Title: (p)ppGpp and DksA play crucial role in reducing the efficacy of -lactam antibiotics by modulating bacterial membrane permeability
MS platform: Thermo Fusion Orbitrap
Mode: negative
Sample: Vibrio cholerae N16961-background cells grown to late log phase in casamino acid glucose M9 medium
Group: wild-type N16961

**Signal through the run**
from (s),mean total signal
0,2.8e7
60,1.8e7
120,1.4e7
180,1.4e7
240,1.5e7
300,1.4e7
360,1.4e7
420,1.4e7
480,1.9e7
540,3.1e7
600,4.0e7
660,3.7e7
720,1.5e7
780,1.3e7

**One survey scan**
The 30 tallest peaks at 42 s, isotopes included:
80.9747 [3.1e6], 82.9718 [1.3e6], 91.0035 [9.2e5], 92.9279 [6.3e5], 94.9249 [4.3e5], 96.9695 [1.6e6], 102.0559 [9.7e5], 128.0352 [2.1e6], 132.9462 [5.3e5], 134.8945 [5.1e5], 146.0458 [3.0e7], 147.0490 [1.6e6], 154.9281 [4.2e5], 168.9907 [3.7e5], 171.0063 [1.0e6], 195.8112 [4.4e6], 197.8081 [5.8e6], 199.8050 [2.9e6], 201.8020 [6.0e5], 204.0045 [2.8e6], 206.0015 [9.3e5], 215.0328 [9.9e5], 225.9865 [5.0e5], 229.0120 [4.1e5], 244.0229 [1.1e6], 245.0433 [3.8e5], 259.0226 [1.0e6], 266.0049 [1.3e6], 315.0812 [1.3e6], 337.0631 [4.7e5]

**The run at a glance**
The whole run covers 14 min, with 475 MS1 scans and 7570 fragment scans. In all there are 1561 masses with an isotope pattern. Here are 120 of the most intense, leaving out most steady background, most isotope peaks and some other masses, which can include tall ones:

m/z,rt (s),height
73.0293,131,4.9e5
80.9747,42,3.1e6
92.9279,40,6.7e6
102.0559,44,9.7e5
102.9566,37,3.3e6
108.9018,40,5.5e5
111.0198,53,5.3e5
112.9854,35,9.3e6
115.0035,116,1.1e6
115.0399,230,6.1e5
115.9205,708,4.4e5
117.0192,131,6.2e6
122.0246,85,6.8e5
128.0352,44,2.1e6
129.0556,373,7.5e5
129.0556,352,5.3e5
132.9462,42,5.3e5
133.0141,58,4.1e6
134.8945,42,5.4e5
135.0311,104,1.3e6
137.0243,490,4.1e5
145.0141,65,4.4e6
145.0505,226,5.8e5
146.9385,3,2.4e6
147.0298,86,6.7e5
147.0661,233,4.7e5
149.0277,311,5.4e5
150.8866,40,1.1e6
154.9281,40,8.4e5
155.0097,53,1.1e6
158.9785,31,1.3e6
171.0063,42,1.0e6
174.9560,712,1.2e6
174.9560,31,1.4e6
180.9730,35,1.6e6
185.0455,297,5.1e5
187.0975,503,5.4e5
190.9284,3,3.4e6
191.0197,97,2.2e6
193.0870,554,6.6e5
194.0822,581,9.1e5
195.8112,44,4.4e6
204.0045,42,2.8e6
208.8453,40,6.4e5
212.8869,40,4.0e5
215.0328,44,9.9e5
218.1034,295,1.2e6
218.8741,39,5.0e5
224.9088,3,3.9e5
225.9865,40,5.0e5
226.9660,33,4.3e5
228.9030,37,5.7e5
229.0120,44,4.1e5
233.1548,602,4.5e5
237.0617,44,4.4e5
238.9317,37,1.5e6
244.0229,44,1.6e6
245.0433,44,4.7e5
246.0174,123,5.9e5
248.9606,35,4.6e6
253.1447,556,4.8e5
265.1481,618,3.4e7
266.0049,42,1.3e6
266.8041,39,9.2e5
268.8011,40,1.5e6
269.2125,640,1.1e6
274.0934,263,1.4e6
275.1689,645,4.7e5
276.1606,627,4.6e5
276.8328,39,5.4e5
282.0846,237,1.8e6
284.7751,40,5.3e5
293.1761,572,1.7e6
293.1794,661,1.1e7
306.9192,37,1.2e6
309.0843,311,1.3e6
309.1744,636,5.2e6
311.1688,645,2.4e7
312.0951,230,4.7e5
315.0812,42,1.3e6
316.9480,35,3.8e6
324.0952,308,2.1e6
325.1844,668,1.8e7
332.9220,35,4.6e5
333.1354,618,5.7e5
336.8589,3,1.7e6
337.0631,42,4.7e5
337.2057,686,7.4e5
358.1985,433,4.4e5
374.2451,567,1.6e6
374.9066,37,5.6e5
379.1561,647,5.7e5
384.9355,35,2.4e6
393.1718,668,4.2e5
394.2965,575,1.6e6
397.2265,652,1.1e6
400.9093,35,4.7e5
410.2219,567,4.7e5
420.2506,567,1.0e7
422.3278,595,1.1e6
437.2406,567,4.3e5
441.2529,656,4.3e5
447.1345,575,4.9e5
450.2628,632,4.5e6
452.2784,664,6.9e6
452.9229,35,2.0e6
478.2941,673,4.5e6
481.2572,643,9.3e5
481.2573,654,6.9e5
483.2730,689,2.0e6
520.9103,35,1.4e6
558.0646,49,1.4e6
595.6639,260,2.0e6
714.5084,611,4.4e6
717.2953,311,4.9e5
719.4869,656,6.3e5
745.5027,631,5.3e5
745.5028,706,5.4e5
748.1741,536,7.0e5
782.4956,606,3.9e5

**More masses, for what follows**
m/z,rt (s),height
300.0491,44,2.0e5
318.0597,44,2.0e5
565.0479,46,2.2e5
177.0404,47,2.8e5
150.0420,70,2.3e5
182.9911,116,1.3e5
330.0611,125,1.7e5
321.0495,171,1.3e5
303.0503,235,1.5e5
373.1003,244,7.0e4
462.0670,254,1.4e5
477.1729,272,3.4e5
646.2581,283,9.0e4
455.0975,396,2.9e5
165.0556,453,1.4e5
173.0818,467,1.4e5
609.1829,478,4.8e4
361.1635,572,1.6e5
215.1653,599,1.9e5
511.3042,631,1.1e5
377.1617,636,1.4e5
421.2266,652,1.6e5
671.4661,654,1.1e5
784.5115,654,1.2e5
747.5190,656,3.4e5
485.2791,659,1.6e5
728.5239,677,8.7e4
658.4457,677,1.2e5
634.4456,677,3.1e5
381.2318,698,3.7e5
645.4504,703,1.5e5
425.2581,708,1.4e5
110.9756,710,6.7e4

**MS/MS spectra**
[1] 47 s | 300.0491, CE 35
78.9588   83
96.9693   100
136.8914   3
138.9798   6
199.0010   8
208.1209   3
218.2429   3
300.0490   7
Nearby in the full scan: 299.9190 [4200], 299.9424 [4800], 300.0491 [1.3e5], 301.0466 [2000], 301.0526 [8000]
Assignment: Tentatively N-Acetyl-D-Glucosamine 6-Phosphate, CC(=O)NC1C(O)OC(COP(=O)(O)O)C(O)C1O (C8H16NO9P, [M-H]-). Confidence 0.61.
Structure candidates for C8H16NO9P [M-H]-, most likely first:
- N-Acetyl-D-Glucosamine 6-Phosphate, CC(=O)NC1C(O)OC(COP(=O)(O)O)C(O)C1O, p=0.61
- CC(=O)NC(C=O)C(O)C(O)C(O)COP(=O)(O)O, p=0.07
- none of these, p=0.32
Fragment ions:
- 300.0490 C8H15NO9P- precursor
- 199.0010 C4H8O7P-
- 138.9798 C2H4O5P-
- 96.9693 H2O4P-
- 78.9588 O3P-

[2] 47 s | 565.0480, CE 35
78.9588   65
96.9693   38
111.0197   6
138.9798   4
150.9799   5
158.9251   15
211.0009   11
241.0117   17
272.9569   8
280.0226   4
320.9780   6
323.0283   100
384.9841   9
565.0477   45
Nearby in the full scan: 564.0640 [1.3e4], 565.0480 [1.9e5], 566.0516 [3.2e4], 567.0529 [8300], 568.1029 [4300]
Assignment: C15H24N2O17P2, seen as [M-H]-. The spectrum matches Uridine diphosphate glucose, O=c1nc(O)ccn1C1OC(COP(=O)(O)OP(=O)(O)OC2OC(CO)C(O)C(O)C2O)C(O)C1O (MSI level 2). No standard was run, so an isomer is possible.
Fragment ions:
- 565.0477 C15H23N2O17P2- precursor
- 384.9841 C9H11N2O11P2-
- 323.0283 C9H12N2O9P-
- 320.9780 C6H11O11P2-
- 280.0226 C8H11NO8P-
- 272.9569 C5H7O9P2-
- 241.0117 C6H10O8P-
- 211.0009 C5H8O7P-
- 150.9799 C3H4O5P-
- 138.9798 C2H4O5P-
- 111.0197 C4H3N2O2-
- 96.9693 H2O4P-
- 78.9588 O3P-

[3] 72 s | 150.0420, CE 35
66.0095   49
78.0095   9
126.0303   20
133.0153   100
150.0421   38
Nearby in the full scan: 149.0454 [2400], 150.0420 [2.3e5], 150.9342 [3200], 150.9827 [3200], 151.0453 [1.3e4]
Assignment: Best structure, with high confidence: guanine, Nc1nc(O)c2[nH]cnc2n1 (C5H5N5O, [M-H]-). Confidence 0.90.
Structure candidates for C5H5N5O [M-H]-, most likely first:
- guanine, Nc1nc(O)c2[nH]cnc2n1, p=0.90
- none of these, p=0.10
Fragment ions:
- 150.0421 C5H4N5O- precursor
- 78.0095 C3N3-

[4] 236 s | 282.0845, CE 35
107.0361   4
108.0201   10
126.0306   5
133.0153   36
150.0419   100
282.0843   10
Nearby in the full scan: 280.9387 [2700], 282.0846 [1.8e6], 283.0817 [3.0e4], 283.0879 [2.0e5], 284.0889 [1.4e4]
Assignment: Neutral formula C10H13N5O5 ([M-H]-); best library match Guanosine, SMILES Nc1nc(=O)c2ncn(C3OC(CO)C(O)C3O)c2[nH]1.
Fragment ions:
- 282.0843 C10H12N5O5- precursor
- 150.0419 C5H4N5O-
- 126.0306 C4H4N3O2-
- 108.0201 C4H2N3O-
- 107.0361 C4H3N4-

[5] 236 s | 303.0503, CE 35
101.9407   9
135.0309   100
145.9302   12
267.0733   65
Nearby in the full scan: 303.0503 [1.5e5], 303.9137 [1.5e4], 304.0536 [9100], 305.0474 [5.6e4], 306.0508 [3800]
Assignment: Likely Inosine, O=c1nc[nH]c2c1ncn2C1OC(CO)C(O)C1O (C10H12N4O5, [M+Cl]-). Confidence 0.80.
Structure candidates for C10H12N4O5 [M+Cl]-, most likely first:
- Inosine, O=c1nc[nH]c2c1ncn2C1OC(CO)C(O)C1O, p=0.80
- O=c1[nH]cnc2ncn(C3OC(CO)C(O)C3O)c12, p=0.04
- none of these, p=0.16
Fragment ions:
- 267.0733 C10H11N4O5-
- 135.0309 C5H3N4O-

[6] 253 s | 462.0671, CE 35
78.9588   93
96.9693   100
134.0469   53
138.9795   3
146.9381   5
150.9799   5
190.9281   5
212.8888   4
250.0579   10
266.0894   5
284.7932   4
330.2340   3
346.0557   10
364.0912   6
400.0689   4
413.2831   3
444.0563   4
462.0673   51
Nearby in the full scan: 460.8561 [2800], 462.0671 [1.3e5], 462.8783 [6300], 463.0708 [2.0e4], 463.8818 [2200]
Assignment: Best structure, with high confidence: N(6)-(1,2-dicarboxyethyl)-AMP, O=C(O)CC(Nc1ncnc2c1ncn2C1OC(COP(=O)(O)O)C(O)C1O)C(=O)O (C14H18N5O11P, [M-H]-). Confidence 0.92.
Structure candidates for C14H18N5O11P [M-H]-, most likely first:
- N(6)-(1,2-dicarboxyethyl)-AMP, O=C(O)CC(Nc1ncnc2c1ncn2C1OC(COP(=O)(O)O)C(O)C1O)C(=O)O, p=0.92
- none of these, p=0.08
Fragment ions:
- 462.0673 C14H17N5O11P- precursor
- 444.0563 C14H15N5O10P-
- 346.0557 C10H13N5O7P-
- 266.0894 C10H12N5O4-
- 250.0579 C9H8N5O4-
- 150.9799 C3H4O5P-
- 134.0469 C5H4N5- deprotonated adenine
- 96.9693 H2O4P- dihydrogen phosphate
- 78.9588 O3P- metaphosphate

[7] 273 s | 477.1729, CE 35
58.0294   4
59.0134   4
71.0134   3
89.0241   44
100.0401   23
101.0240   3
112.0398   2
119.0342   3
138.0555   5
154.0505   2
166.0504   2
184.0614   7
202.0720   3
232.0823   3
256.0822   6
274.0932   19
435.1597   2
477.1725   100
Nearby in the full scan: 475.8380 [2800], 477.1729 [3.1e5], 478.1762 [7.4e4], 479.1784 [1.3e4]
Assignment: Tentatively (NAG)(anNAM)-None, CC(=O)NC1C(OC2C3COC(O3)C(NC(C)=O)C2OC(C)C(=O)O)OC(CO)C(O)C1O (C19H30N2O12, [M-H]-). Confidence 0.65.
Structure candidates for C19H30N2O12 [M-H]-, most likely first:
- (NAG)(anNAM)-None, CC(=O)NC1C(OC2C3COC(O3)C(NC(C)=O)C2OC(C)C(=O)O)OC(CO)C(O)C1O, p=0.65
- none of these, p=0.35
Fragment ions:
- 477.1725 C19H29N2O12- precursor
- 274.0932 C11H16NO7-
- 256.0822 C11H14NO6-
- 232.0823 C9H14NO6-
- 202.0720 C8H12NO5-
- 184.0614 C8H10NO4-
- 166.0504 C8H8NO3-
- 154.0505 C7H8NO3-
- 138.0555 C7H8NO2-
- 119.0342 C4H7O4-
- 112.0398 C5H6NO2-
- 101.0240 C4H5O3-
- 100.0401 C4H6NO2-
- 89.0241 C3H5O3-
- 71.0134 C3H3O2-
- 59.0134 C2H3O2-
- 58.0294 C2H4NO-

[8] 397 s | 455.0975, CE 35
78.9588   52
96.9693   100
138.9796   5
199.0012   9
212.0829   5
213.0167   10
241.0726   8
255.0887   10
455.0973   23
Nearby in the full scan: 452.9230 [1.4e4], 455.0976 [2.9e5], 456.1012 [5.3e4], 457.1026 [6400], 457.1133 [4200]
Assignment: Level 2: flavin mononucleotide | C17H21N4O9P | [M-H]- | Cc1cc2nc3c(O)nc(=O)nc-3n(CC(O)C(O)C(O)COP(=O)(O)O)c2cc1C A positional isomer or stereoisomer could give the same spectrum.
Fragment ions:
- 455.0973 C17H20N4O9P- precursor
- 255.0887 C13H11N4O2-
- 241.0726 C12H9N4O2-
- 213.0167 C5H10O7P-
- 212.0829 C12H10N3O-
- 199.0012 C4H8O7P-
- 138.9796 C2H4O5P-
- 96.9693 H2O4P- dihydrogen phosphate
- 78.9588 O3P- metaphosphate

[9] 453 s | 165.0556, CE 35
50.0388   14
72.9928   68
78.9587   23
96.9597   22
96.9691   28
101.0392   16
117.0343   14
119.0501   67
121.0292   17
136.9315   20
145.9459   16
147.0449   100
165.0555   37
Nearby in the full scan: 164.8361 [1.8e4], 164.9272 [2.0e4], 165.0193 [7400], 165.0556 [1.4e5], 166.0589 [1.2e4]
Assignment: [M-H]- of 3-phenyllactic acid (C9H10O3); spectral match. O=C(O)C(O)Cc1ccccc1.
Fragment ions:
- 165.0555 C9H9O3- precursor
- 147.0449 C9H7O2-
- 119.0501 C8H7O-
- 117.0343 C8H5O-
- 101.0392 C8H5-
- 72.9928 C2HO3-

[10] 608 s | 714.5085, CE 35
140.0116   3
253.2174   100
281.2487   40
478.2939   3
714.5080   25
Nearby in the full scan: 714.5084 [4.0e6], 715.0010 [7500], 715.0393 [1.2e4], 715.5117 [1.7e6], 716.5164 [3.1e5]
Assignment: Lipid: PE 16:1_18:1 (C39H74NO8P, [M-H]-).
Fragment ions:
- 714.5080 C39H73NO8P- precursor
- 281.2487 C18H33O2-
- 253.2174 C16H29O2-

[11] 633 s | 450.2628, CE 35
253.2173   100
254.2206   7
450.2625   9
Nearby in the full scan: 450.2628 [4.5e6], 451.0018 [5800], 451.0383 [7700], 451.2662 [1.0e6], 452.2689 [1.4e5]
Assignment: [M-H]- of LPE 16:1, C21H42NO7P (rule-based lipid annotation).
Fragment ions:
- 450.2625 C21H41NO7P- precursor
- 253.2173 C16H29O2-

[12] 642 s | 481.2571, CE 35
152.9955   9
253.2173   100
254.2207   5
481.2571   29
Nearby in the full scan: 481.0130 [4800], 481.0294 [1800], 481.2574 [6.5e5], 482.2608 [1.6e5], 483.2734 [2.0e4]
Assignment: [M-H]- of LPG 16:1, C22H43O9P (rule-based lipid annotation). Double-bond position and branching are not determined.
Fragment ions:
- 481.2571 C22H42O9P- precursor
- 253.2173 C16H29O2-
- 152.9955 C3H6O5P-

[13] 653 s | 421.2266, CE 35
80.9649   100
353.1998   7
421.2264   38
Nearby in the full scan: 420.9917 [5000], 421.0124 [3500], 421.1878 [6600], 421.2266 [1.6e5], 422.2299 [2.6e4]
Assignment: Tentatively Docusate, CCCCC(CC)COC(=O)CC(C(=O)OCC(CC)CCCC)S(=O)(=O)O (C20H38O7S, [M-H]-). Confidence 0.51.
Structure candidates for C20H38O7S [M-H]-, most likely first:
- Docusate, CCCCC(CC)COC(=O)CC(C(=O)OCC(CC)CCCC)S(=O)(=O)O, p=0.51
- 1,4-dioctoxy-1,4-dioxobutane-2-sulfonic acid, CCCCCCCCOC(=O)CC(C(=O)OCCCCCCCC)S(=O)(=O)O, p=0.10
- CC(COC(=O)CC(C(=O)OCC(C)CC(C)(C)C)S(=O)(=O)O)CC(C)(C)C, p=0.07
- 1,4-di(octan-3-yloxy)-1,4-dioxobutane-2-sulfonic acid, CCCCCC(CC)OC(=O)CC(C(=O)OC(CC)CCCCC)S(=O)(=O)O, p=0.04
- 2,3-bis(2-ethylhexyl)-2-sulfobutanedioic acid, CCCCC(CC)CC(C(=O)O)C(CC(CC)CCCC)(C(=O)O)S(=O)(=O)O, p=0.04
- none of these, p=0.24
Fragment ions:
- 421.2264 C20H37O7S- precursor
- 353.1998 C16H33O6S-
- 80.9649 HO3S-

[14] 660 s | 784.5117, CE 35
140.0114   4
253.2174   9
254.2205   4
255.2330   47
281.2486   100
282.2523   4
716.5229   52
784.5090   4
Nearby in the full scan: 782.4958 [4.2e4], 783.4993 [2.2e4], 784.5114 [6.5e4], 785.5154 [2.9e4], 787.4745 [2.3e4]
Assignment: Lipid PE 34:1 (C39H76NO8P, [M-H+HCOONa]-); chains and positions are not fixed. Another ion of the same compound would help confirm this. Confidence 0.91.
Fragment ions:
- 784.5090 C40H76NNaO10P- precursor
- 716.5229 C39H75NO8P-
- 281.2486 C18H33O2-
- 255.2330 C16H31O2-
- 253.2174 C16H29O2-

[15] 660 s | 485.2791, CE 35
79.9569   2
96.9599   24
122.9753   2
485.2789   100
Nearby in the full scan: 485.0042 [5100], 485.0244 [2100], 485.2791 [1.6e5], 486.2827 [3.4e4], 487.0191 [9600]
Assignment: [M-H]- of C22H46O9S; a weak lead is C12-alkyl-5-ethoxy-sulfate, CCCCCCCCCCCCOCCOCCOCCOCCOCCOS(=O)(=O)O or something close to it. Confidence 0.51.
Fragment ions:
- 485.2789 C22H45O9S- precursor
- 122.9753 C2H3O4S-
- 96.9599 HO4S-

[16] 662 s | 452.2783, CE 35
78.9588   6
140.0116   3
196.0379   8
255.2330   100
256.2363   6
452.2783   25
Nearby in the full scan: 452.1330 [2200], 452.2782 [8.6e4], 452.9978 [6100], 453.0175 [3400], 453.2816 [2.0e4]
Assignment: LPE 16:0, C21H44NO7P, [M-H]-; lysophosphatidylethanolamine by its class-specific fragments. The spectrum gives chain length, not branching or attachment site.
Fragment ions:
- 452.2783 C21H43NO7P- precursor
- 255.2330 C16H31O2-
- 196.0379 C5H11NO5P-
- 78.9588 O3P-

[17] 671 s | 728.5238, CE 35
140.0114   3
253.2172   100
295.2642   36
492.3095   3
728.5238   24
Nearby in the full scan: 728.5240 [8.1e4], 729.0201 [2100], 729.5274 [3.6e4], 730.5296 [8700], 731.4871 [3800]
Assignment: [M-H]- of PE 16:1_19:1, C40H76NO8P (rule-based lipid annotation). Double-bond positions are not determined.
Fragment ions:
- 728.5238 C40H75NO8P- precursor
- 295.2642 C19H35O2-
- 253.2172 C16H29O2-

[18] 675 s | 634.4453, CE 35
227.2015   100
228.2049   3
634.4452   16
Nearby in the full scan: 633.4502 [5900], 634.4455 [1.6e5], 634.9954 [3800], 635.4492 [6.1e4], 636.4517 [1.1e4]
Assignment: Lipid: PE 14:0_14:0 (C33H66NO8P, [M-H]-).
Fragment ions:
- 634.4452 C33H65NO8P- precursor
- 227.2015 C14H27O2-

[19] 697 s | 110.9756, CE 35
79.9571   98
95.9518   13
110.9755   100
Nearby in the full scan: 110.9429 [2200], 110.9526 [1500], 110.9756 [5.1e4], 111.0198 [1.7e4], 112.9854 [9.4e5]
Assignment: Likely Methyl bisulfate, COS(=O)(=O)O (CH4O4S, [M-H]-). Confidence 0.81.
Structure candidates for CH4O4S [M-H]-, most likely first:
- Methyl bisulfate, COS(=O)(=O)O, p=0.81
- none of these, p=0.19

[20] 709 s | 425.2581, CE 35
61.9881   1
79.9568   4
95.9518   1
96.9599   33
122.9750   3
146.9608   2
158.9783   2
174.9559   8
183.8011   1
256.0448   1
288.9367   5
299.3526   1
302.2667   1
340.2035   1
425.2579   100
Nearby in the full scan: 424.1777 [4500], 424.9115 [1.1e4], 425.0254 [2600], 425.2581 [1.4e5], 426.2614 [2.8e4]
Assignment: [M-H]- of C20H42O7S; a weak lead is 2-[2-(2-tetradecoxyethoxy)ethoxy]ethyl hydrogen sulfate, CCCCCCCCCCCCCCOCCOCCOCCOS(=O)(=O)O or something close to it. Confidence 0.63. Likely class: Organic sulfuric acids and derivatives.
Fragment ions:
- 425.2579 C20H41O7S- precursor
- 122.9750 C2H3O4S-
- 96.9599 HO4S-

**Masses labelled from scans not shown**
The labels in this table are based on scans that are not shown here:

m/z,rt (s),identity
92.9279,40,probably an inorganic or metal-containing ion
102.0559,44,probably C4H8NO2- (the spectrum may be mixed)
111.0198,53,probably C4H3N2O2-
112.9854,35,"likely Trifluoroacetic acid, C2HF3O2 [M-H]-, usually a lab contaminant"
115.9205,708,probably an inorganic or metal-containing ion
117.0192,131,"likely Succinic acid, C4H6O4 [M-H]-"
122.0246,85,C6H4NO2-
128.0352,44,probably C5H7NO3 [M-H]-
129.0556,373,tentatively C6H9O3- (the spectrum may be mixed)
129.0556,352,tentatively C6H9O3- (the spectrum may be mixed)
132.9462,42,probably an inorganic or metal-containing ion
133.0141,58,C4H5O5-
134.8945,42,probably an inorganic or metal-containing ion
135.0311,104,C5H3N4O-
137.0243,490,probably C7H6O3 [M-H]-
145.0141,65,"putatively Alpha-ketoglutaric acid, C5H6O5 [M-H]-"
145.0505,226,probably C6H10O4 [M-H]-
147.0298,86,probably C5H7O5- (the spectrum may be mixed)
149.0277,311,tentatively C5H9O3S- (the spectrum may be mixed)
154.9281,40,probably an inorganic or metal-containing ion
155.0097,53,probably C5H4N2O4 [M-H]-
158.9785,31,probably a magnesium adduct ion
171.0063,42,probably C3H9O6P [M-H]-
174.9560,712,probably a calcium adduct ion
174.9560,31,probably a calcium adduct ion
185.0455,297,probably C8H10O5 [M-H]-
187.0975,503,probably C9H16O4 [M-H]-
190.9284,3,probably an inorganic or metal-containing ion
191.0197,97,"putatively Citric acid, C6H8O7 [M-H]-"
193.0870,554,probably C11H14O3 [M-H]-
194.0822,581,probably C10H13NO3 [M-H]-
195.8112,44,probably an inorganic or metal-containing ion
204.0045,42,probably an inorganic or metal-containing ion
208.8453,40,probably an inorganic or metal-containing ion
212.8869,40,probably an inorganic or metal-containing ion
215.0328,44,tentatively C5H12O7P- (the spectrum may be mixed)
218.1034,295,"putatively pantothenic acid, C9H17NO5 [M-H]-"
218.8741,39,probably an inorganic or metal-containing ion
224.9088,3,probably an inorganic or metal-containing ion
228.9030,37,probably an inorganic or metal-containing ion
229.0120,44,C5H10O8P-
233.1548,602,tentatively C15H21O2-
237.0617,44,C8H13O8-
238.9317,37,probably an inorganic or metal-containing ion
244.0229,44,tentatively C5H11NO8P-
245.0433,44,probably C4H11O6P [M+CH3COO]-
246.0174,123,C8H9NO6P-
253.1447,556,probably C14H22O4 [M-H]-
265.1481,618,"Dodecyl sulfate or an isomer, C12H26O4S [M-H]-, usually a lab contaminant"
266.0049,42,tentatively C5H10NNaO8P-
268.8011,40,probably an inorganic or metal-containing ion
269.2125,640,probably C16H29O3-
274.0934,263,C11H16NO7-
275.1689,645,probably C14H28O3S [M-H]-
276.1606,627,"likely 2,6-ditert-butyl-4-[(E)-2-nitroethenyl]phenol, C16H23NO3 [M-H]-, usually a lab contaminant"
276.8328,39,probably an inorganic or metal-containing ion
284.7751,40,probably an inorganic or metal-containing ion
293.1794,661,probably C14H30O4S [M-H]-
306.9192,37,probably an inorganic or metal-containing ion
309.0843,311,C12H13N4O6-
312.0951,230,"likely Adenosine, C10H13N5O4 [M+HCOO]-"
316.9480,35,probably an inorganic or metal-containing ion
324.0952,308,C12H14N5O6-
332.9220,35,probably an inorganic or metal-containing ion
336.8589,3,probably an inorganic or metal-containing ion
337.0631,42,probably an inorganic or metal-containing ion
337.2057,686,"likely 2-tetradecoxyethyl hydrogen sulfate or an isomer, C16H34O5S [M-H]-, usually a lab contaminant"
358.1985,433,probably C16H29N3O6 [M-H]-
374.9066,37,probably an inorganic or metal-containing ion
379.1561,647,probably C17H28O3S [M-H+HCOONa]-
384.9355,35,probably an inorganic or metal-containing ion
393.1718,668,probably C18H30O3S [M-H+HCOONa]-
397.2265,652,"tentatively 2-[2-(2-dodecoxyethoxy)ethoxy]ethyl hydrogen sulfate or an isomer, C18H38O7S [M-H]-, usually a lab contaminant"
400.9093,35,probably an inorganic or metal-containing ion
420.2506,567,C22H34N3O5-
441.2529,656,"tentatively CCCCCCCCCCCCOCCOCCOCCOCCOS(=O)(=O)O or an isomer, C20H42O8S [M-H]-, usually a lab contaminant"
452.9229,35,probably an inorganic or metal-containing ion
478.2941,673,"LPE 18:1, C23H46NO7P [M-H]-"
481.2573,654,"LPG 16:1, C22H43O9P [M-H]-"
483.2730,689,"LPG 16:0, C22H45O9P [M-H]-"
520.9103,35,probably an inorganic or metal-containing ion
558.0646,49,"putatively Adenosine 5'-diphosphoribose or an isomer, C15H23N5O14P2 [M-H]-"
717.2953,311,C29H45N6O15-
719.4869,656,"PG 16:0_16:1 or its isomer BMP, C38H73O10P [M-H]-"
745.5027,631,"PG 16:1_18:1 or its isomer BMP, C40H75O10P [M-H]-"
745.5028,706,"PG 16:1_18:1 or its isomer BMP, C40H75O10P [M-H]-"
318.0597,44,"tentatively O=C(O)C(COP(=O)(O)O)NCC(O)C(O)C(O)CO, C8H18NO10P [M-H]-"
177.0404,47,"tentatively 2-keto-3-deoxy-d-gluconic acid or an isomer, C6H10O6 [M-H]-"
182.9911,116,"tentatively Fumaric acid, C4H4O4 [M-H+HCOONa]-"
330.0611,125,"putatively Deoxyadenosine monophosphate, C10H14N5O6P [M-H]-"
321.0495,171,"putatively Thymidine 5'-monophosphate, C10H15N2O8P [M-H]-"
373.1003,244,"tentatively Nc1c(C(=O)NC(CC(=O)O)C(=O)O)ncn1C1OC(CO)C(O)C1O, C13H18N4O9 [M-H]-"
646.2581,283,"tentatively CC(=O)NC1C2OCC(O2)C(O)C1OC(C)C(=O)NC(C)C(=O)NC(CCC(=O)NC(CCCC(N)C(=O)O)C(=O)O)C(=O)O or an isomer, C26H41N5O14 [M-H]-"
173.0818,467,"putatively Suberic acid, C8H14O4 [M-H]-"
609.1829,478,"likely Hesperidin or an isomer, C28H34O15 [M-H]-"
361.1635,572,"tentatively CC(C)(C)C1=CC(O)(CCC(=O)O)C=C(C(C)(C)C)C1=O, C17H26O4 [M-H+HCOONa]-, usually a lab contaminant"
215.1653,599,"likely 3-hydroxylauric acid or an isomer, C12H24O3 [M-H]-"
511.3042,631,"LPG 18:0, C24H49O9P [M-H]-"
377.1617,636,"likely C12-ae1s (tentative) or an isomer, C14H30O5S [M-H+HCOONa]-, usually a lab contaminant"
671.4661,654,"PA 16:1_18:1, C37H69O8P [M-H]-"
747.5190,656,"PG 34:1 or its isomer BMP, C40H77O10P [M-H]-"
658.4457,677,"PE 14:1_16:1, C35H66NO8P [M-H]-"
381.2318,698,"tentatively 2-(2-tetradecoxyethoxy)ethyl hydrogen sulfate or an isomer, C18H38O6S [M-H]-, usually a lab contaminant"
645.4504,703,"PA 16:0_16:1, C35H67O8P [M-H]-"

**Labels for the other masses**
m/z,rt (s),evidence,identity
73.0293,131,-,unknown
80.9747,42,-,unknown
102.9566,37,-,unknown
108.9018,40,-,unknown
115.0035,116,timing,probably [M-H]- of the molecule that gives 182.9911 (tentatively Fumaric acid)
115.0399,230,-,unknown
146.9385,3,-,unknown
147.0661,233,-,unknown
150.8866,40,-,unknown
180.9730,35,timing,"probably [M-H+HCOONa]- of the molecule that gives 112.9854 (likely Trifluoroacetic acid), usually a lab contaminant"
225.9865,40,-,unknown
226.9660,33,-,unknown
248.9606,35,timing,"probably [2M+Na-2H]- of the molecule that gives 112.9854 (likely Trifluoroacetic acid), usually a lab contaminant"
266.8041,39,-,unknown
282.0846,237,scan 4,"putatively Guanosine, C10H13N5O5 [M-H]-"
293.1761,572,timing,"probably [M-H]- of the molecule that gives 361.1635 (tentatively CC(C)(C)C1=CC(O)(CCC(=O)O)C=C(C(C)(C)C)C1=O), usually a lab contaminant"
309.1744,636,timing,"probably [M-H]- of the molecule that gives 377.1617 (likely C12-ae1s (tentative) or an isomer), usually a lab contaminant"
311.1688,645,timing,probably [M-H]- of the molecule that gives 379.1561 (C17H28O3S)
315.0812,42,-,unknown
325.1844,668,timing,probably [M-H]- of the molecule that gives 393.1718 (C18H30O3S)
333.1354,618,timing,"probably [M-H+HCOONa]- of the molecule that gives 265.1481 (Dodecyl sulfate or an isomer), usually a lab contaminant"
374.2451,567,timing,probably [M-H]- of the molecule that gives 420.2506 (C21H33N3O3)
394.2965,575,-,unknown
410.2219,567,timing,probably [M+Cl]- of the molecule that gives 420.2506 (C21H33N3O3)
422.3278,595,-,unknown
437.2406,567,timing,probably [M+NO3]- of the molecule that gives 420.2506 (C21H33N3O3)
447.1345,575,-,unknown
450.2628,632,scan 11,"LPE 16:1, C21H42NO7P [M-H]-"
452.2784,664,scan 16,"LPE 16:0, C21H44NO7P [M-H]-"
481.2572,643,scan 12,"LPG 16:1, C22H43O9P [M-H]-"
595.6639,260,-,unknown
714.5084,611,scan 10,"PE 16:1_18:1, C39H74NO8P [M-H]-"
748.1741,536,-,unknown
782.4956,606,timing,probably [M-H+HCOONa]- of the molecule that gives 714.5084 (PE 16:1_18:1)
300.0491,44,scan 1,"tentatively N-Acetyl-D-Glucosamine 6-Phosphate, C8H16NO9P [M-H]-"
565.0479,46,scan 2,"putatively Uridine diphosphate glucose or an isomer, C15H24N2O17P2 [M-H]-"
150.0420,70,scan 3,"guanine, C5H5N5O [M-H]-"
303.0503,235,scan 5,"likely Inosine, C10H12N4O5 [M+Cl]-"
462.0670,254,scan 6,"N(6)-(1,2-dicarboxyethyl)-AMP, C14H18N5O11P [M-H]-"
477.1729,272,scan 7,"tentatively (NAG)(anNAM)-None, C19H30N2O12 [M-H]-"
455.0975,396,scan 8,"putatively flavin mononucleotide, C17H21N4O9P [M-H]-"
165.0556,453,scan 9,"putatively 3-phenyllactic acid, C9H10O3 [M-H]-"
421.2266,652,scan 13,"tentatively Docusate, C20H38O7S [M-H]-, usually a lab contaminant"
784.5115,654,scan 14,"likely PE 34:1, C39H76NO8P [M-H+HCOONa]-"
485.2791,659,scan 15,"tentatively C12-alkyl-5-ethoxy-sulfate or an isomer, C22H46O9S [M-H]-, usually a lab contaminant"
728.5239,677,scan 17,"PE 16:1_19:1, C40H76NO8P [M-H]-"
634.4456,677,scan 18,"PE 14:0_14:0, C33H66NO8P [M-H]-"
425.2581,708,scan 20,"tentatively 2-[2-(2-tetradecoxyethoxy)ethoxy]ethyl hydrogen sulfate or an isomer, C20H42O7S [M-H]-, usually a lab contaminant"
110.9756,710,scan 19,"likely Methyl bisulfate, CH4O4S [M-H]-"

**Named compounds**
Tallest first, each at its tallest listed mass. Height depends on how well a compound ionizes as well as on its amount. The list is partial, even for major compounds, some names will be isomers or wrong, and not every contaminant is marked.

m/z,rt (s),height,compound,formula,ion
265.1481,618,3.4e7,"Dodecyl sulfate or an isomer, usually a lab contaminant",C12H26O4S,[M-H]-
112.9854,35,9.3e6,"likely Trifluoroacetic acid, usually a lab contaminant",C2HF3O2,[M-H]-
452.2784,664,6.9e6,LPE 16:0,C21H44NO7P,[M-H]-
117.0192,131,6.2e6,likely Succinic acid,C4H6O4,[M-H]-
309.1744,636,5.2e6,"likely C12-ae1s (tentative) or an isomer, usually a lab contaminant",C14H30O5S,probably [M-H]-
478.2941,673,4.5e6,LPE 18:1,C23H46NO7P,[M-H]-
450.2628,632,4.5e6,LPE 16:1,C21H42NO7P,[M-H]-
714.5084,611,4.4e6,PE 16:1_18:1,C39H74NO8P,[M-H]-
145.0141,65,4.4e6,putatively Alpha-ketoglutaric acid,C5H6O5,[M-H]-
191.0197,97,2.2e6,putatively Citric acid,C6H8O7,[M-H]-
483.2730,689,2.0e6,LPG 16:0,C22H45O9P,[M-H]-
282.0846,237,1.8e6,putatively Guanosine,C10H13N5O5,[M-H]-
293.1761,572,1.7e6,"tentatively CC(C)(C)C1=CC(O)(CCC(=O)O)C=C(C(C)(C)C)C1=O, usually a lab contaminant",C17H26O4,probably [M-H]-
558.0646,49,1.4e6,putatively Adenosine 5'-diphosphoribose or an isomer,C15H23N5O14P2,[M-H]-
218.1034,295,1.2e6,putatively pantothenic acid,C9H17NO5,[M-H]-
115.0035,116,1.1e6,tentatively Fumaric acid,C4H4O4,probably [M-H]-
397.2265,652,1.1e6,"tentatively 2-[2-(2-dodecoxyethoxy)ethoxy]ethyl hydrogen sulfate or an isomer, usually a lab contaminant",C18H38O7S,[M-H]-
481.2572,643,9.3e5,LPG 16:1,C22H43O9P,[M-H]-
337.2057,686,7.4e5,"likely 2-tetradecoxyethyl hydrogen sulfate or an isomer, usually a lab contaminant",C16H34O5S,[M-H]-
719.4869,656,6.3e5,PG 16:0_16:1 or its isomer BMP,C38H73O10P,[M-H]-
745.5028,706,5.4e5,PG 16:1_18:1 or its isomer BMP,C40H75O10P,[M-H]-
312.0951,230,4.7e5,likely Adenosine,C10H13N5O4,[M+HCOO]-
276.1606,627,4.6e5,"likely 2,6-ditert-butyl-4-[(E)-2-nitroethenyl]phenol, usually a lab contaminant",C16H23NO3,[M-H]-
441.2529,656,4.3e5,"tentatively CCCCCCCCCCCCOCCOCCOCCOCCOS(=O)(=O)O or an isomer, usually a lab contaminant",C20H42O8S,[M-H]-
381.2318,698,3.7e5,"tentatively 2-(2-tetradecoxyethoxy)ethyl hydrogen sulfate or an isomer, usually a lab contaminant",C18H38O6S,[M-H]-
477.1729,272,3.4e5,tentatively (NAG)(anNAM)-None,C19H30N2O12,[M-H]-
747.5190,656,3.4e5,PG 34:1 or its isomer BMP,C40H77O10P,[M-H]-
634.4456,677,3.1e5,PE 14:0_14:0,C33H66NO8P,[M-H]-
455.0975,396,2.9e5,putatively flavin mononucleotide,C17H21N4O9P,[M-H]-
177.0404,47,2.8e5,tentatively 2-keto-3-deoxy-d-gluconic acid or an isomer,C6H10O6,[M-H]-
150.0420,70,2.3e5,guanine,C5H5N5O,[M-H]-
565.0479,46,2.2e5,putatively Uridine diphosphate glucose or an isomer,C15H24N2O17P2,[M-H]-
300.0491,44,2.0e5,tentatively N-Acetyl-D-Glucosamine 6-Phosphate,C8H16NO9P,[M-H]-
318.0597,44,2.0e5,tentatively O=C(O)C(COP(=O)(O)O)NCC(O)C(O)C(O)CO,C8H18NO10P,[M-H]-
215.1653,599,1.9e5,likely 3-hydroxylauric acid or an isomer,C12H24O3,[M-H]-
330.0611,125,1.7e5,putatively Deoxyadenosine monophosphate,C10H14N5O6P,[M-H]-
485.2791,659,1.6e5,"tentatively C12-alkyl-5-ethoxy-sulfate or an isomer, usually a lab contaminant",C22H46O9S,[M-H]-
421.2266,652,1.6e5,"tentatively Docusate, usually a lab contaminant",C20H38O7S,[M-H]-
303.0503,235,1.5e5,likely Inosine,C10H12N4O5,[M+Cl]-
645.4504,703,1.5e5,PA 16:0_16:1,C35H67O8P,[M-H]-
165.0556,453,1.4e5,putatively 3-phenyllactic acid,C9H10O3,[M-H]-
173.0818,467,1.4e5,putatively Suberic acid,C8H14O4,[M-H]-
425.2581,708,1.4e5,"tentatively 2-[2-(2-tetradecoxyethoxy)ethoxy]ethyl hydrogen sulfate or an isomer, usually a lab contaminant",C20H42O7S,[M-H]-
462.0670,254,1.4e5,"N(6)-(1,2-dicarboxyethyl)-AMP",C14H18N5O11P,[M-H]-
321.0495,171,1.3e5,putatively Thymidine 5'-monophosphate,C10H15N2O8P,[M-H]-
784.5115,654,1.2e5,likely PE 34:1,C39H76NO8P,[M-H+HCOONa]-
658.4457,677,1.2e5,PE 14:1_16:1,C35H66NO8P,[M-H]-
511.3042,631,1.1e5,LPG 18:0,C24H49O9P,[M-H]-
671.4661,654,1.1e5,PA 16:1_18:1,C37H69O8P,[M-H]-
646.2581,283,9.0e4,tentatively CC(=O)NC1C2OCC(O2)C(O)C1OC(C)C(=O)NC(C)C(=O)NC(CCC(=O)NC(CCCC(N)C(=O)O)C(=O)O)C(=O)O or an isomer,C26H41N5O14,[M-H]-
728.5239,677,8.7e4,PE 16:1_19:1,C40H76NO8P,[M-H]-
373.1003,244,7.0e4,tentatively Nc1c(C(=O)NC(CC(=O)O)C(=O)O)ncn1C1OC(CO)C(O)C1O,C13H18N4O9,[M-H]-
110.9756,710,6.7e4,likely Methyl bisulfate,CH4O4S,[M-H]-
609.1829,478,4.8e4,likely Hesperidin or an isomer,C28H34O15,[M-H]-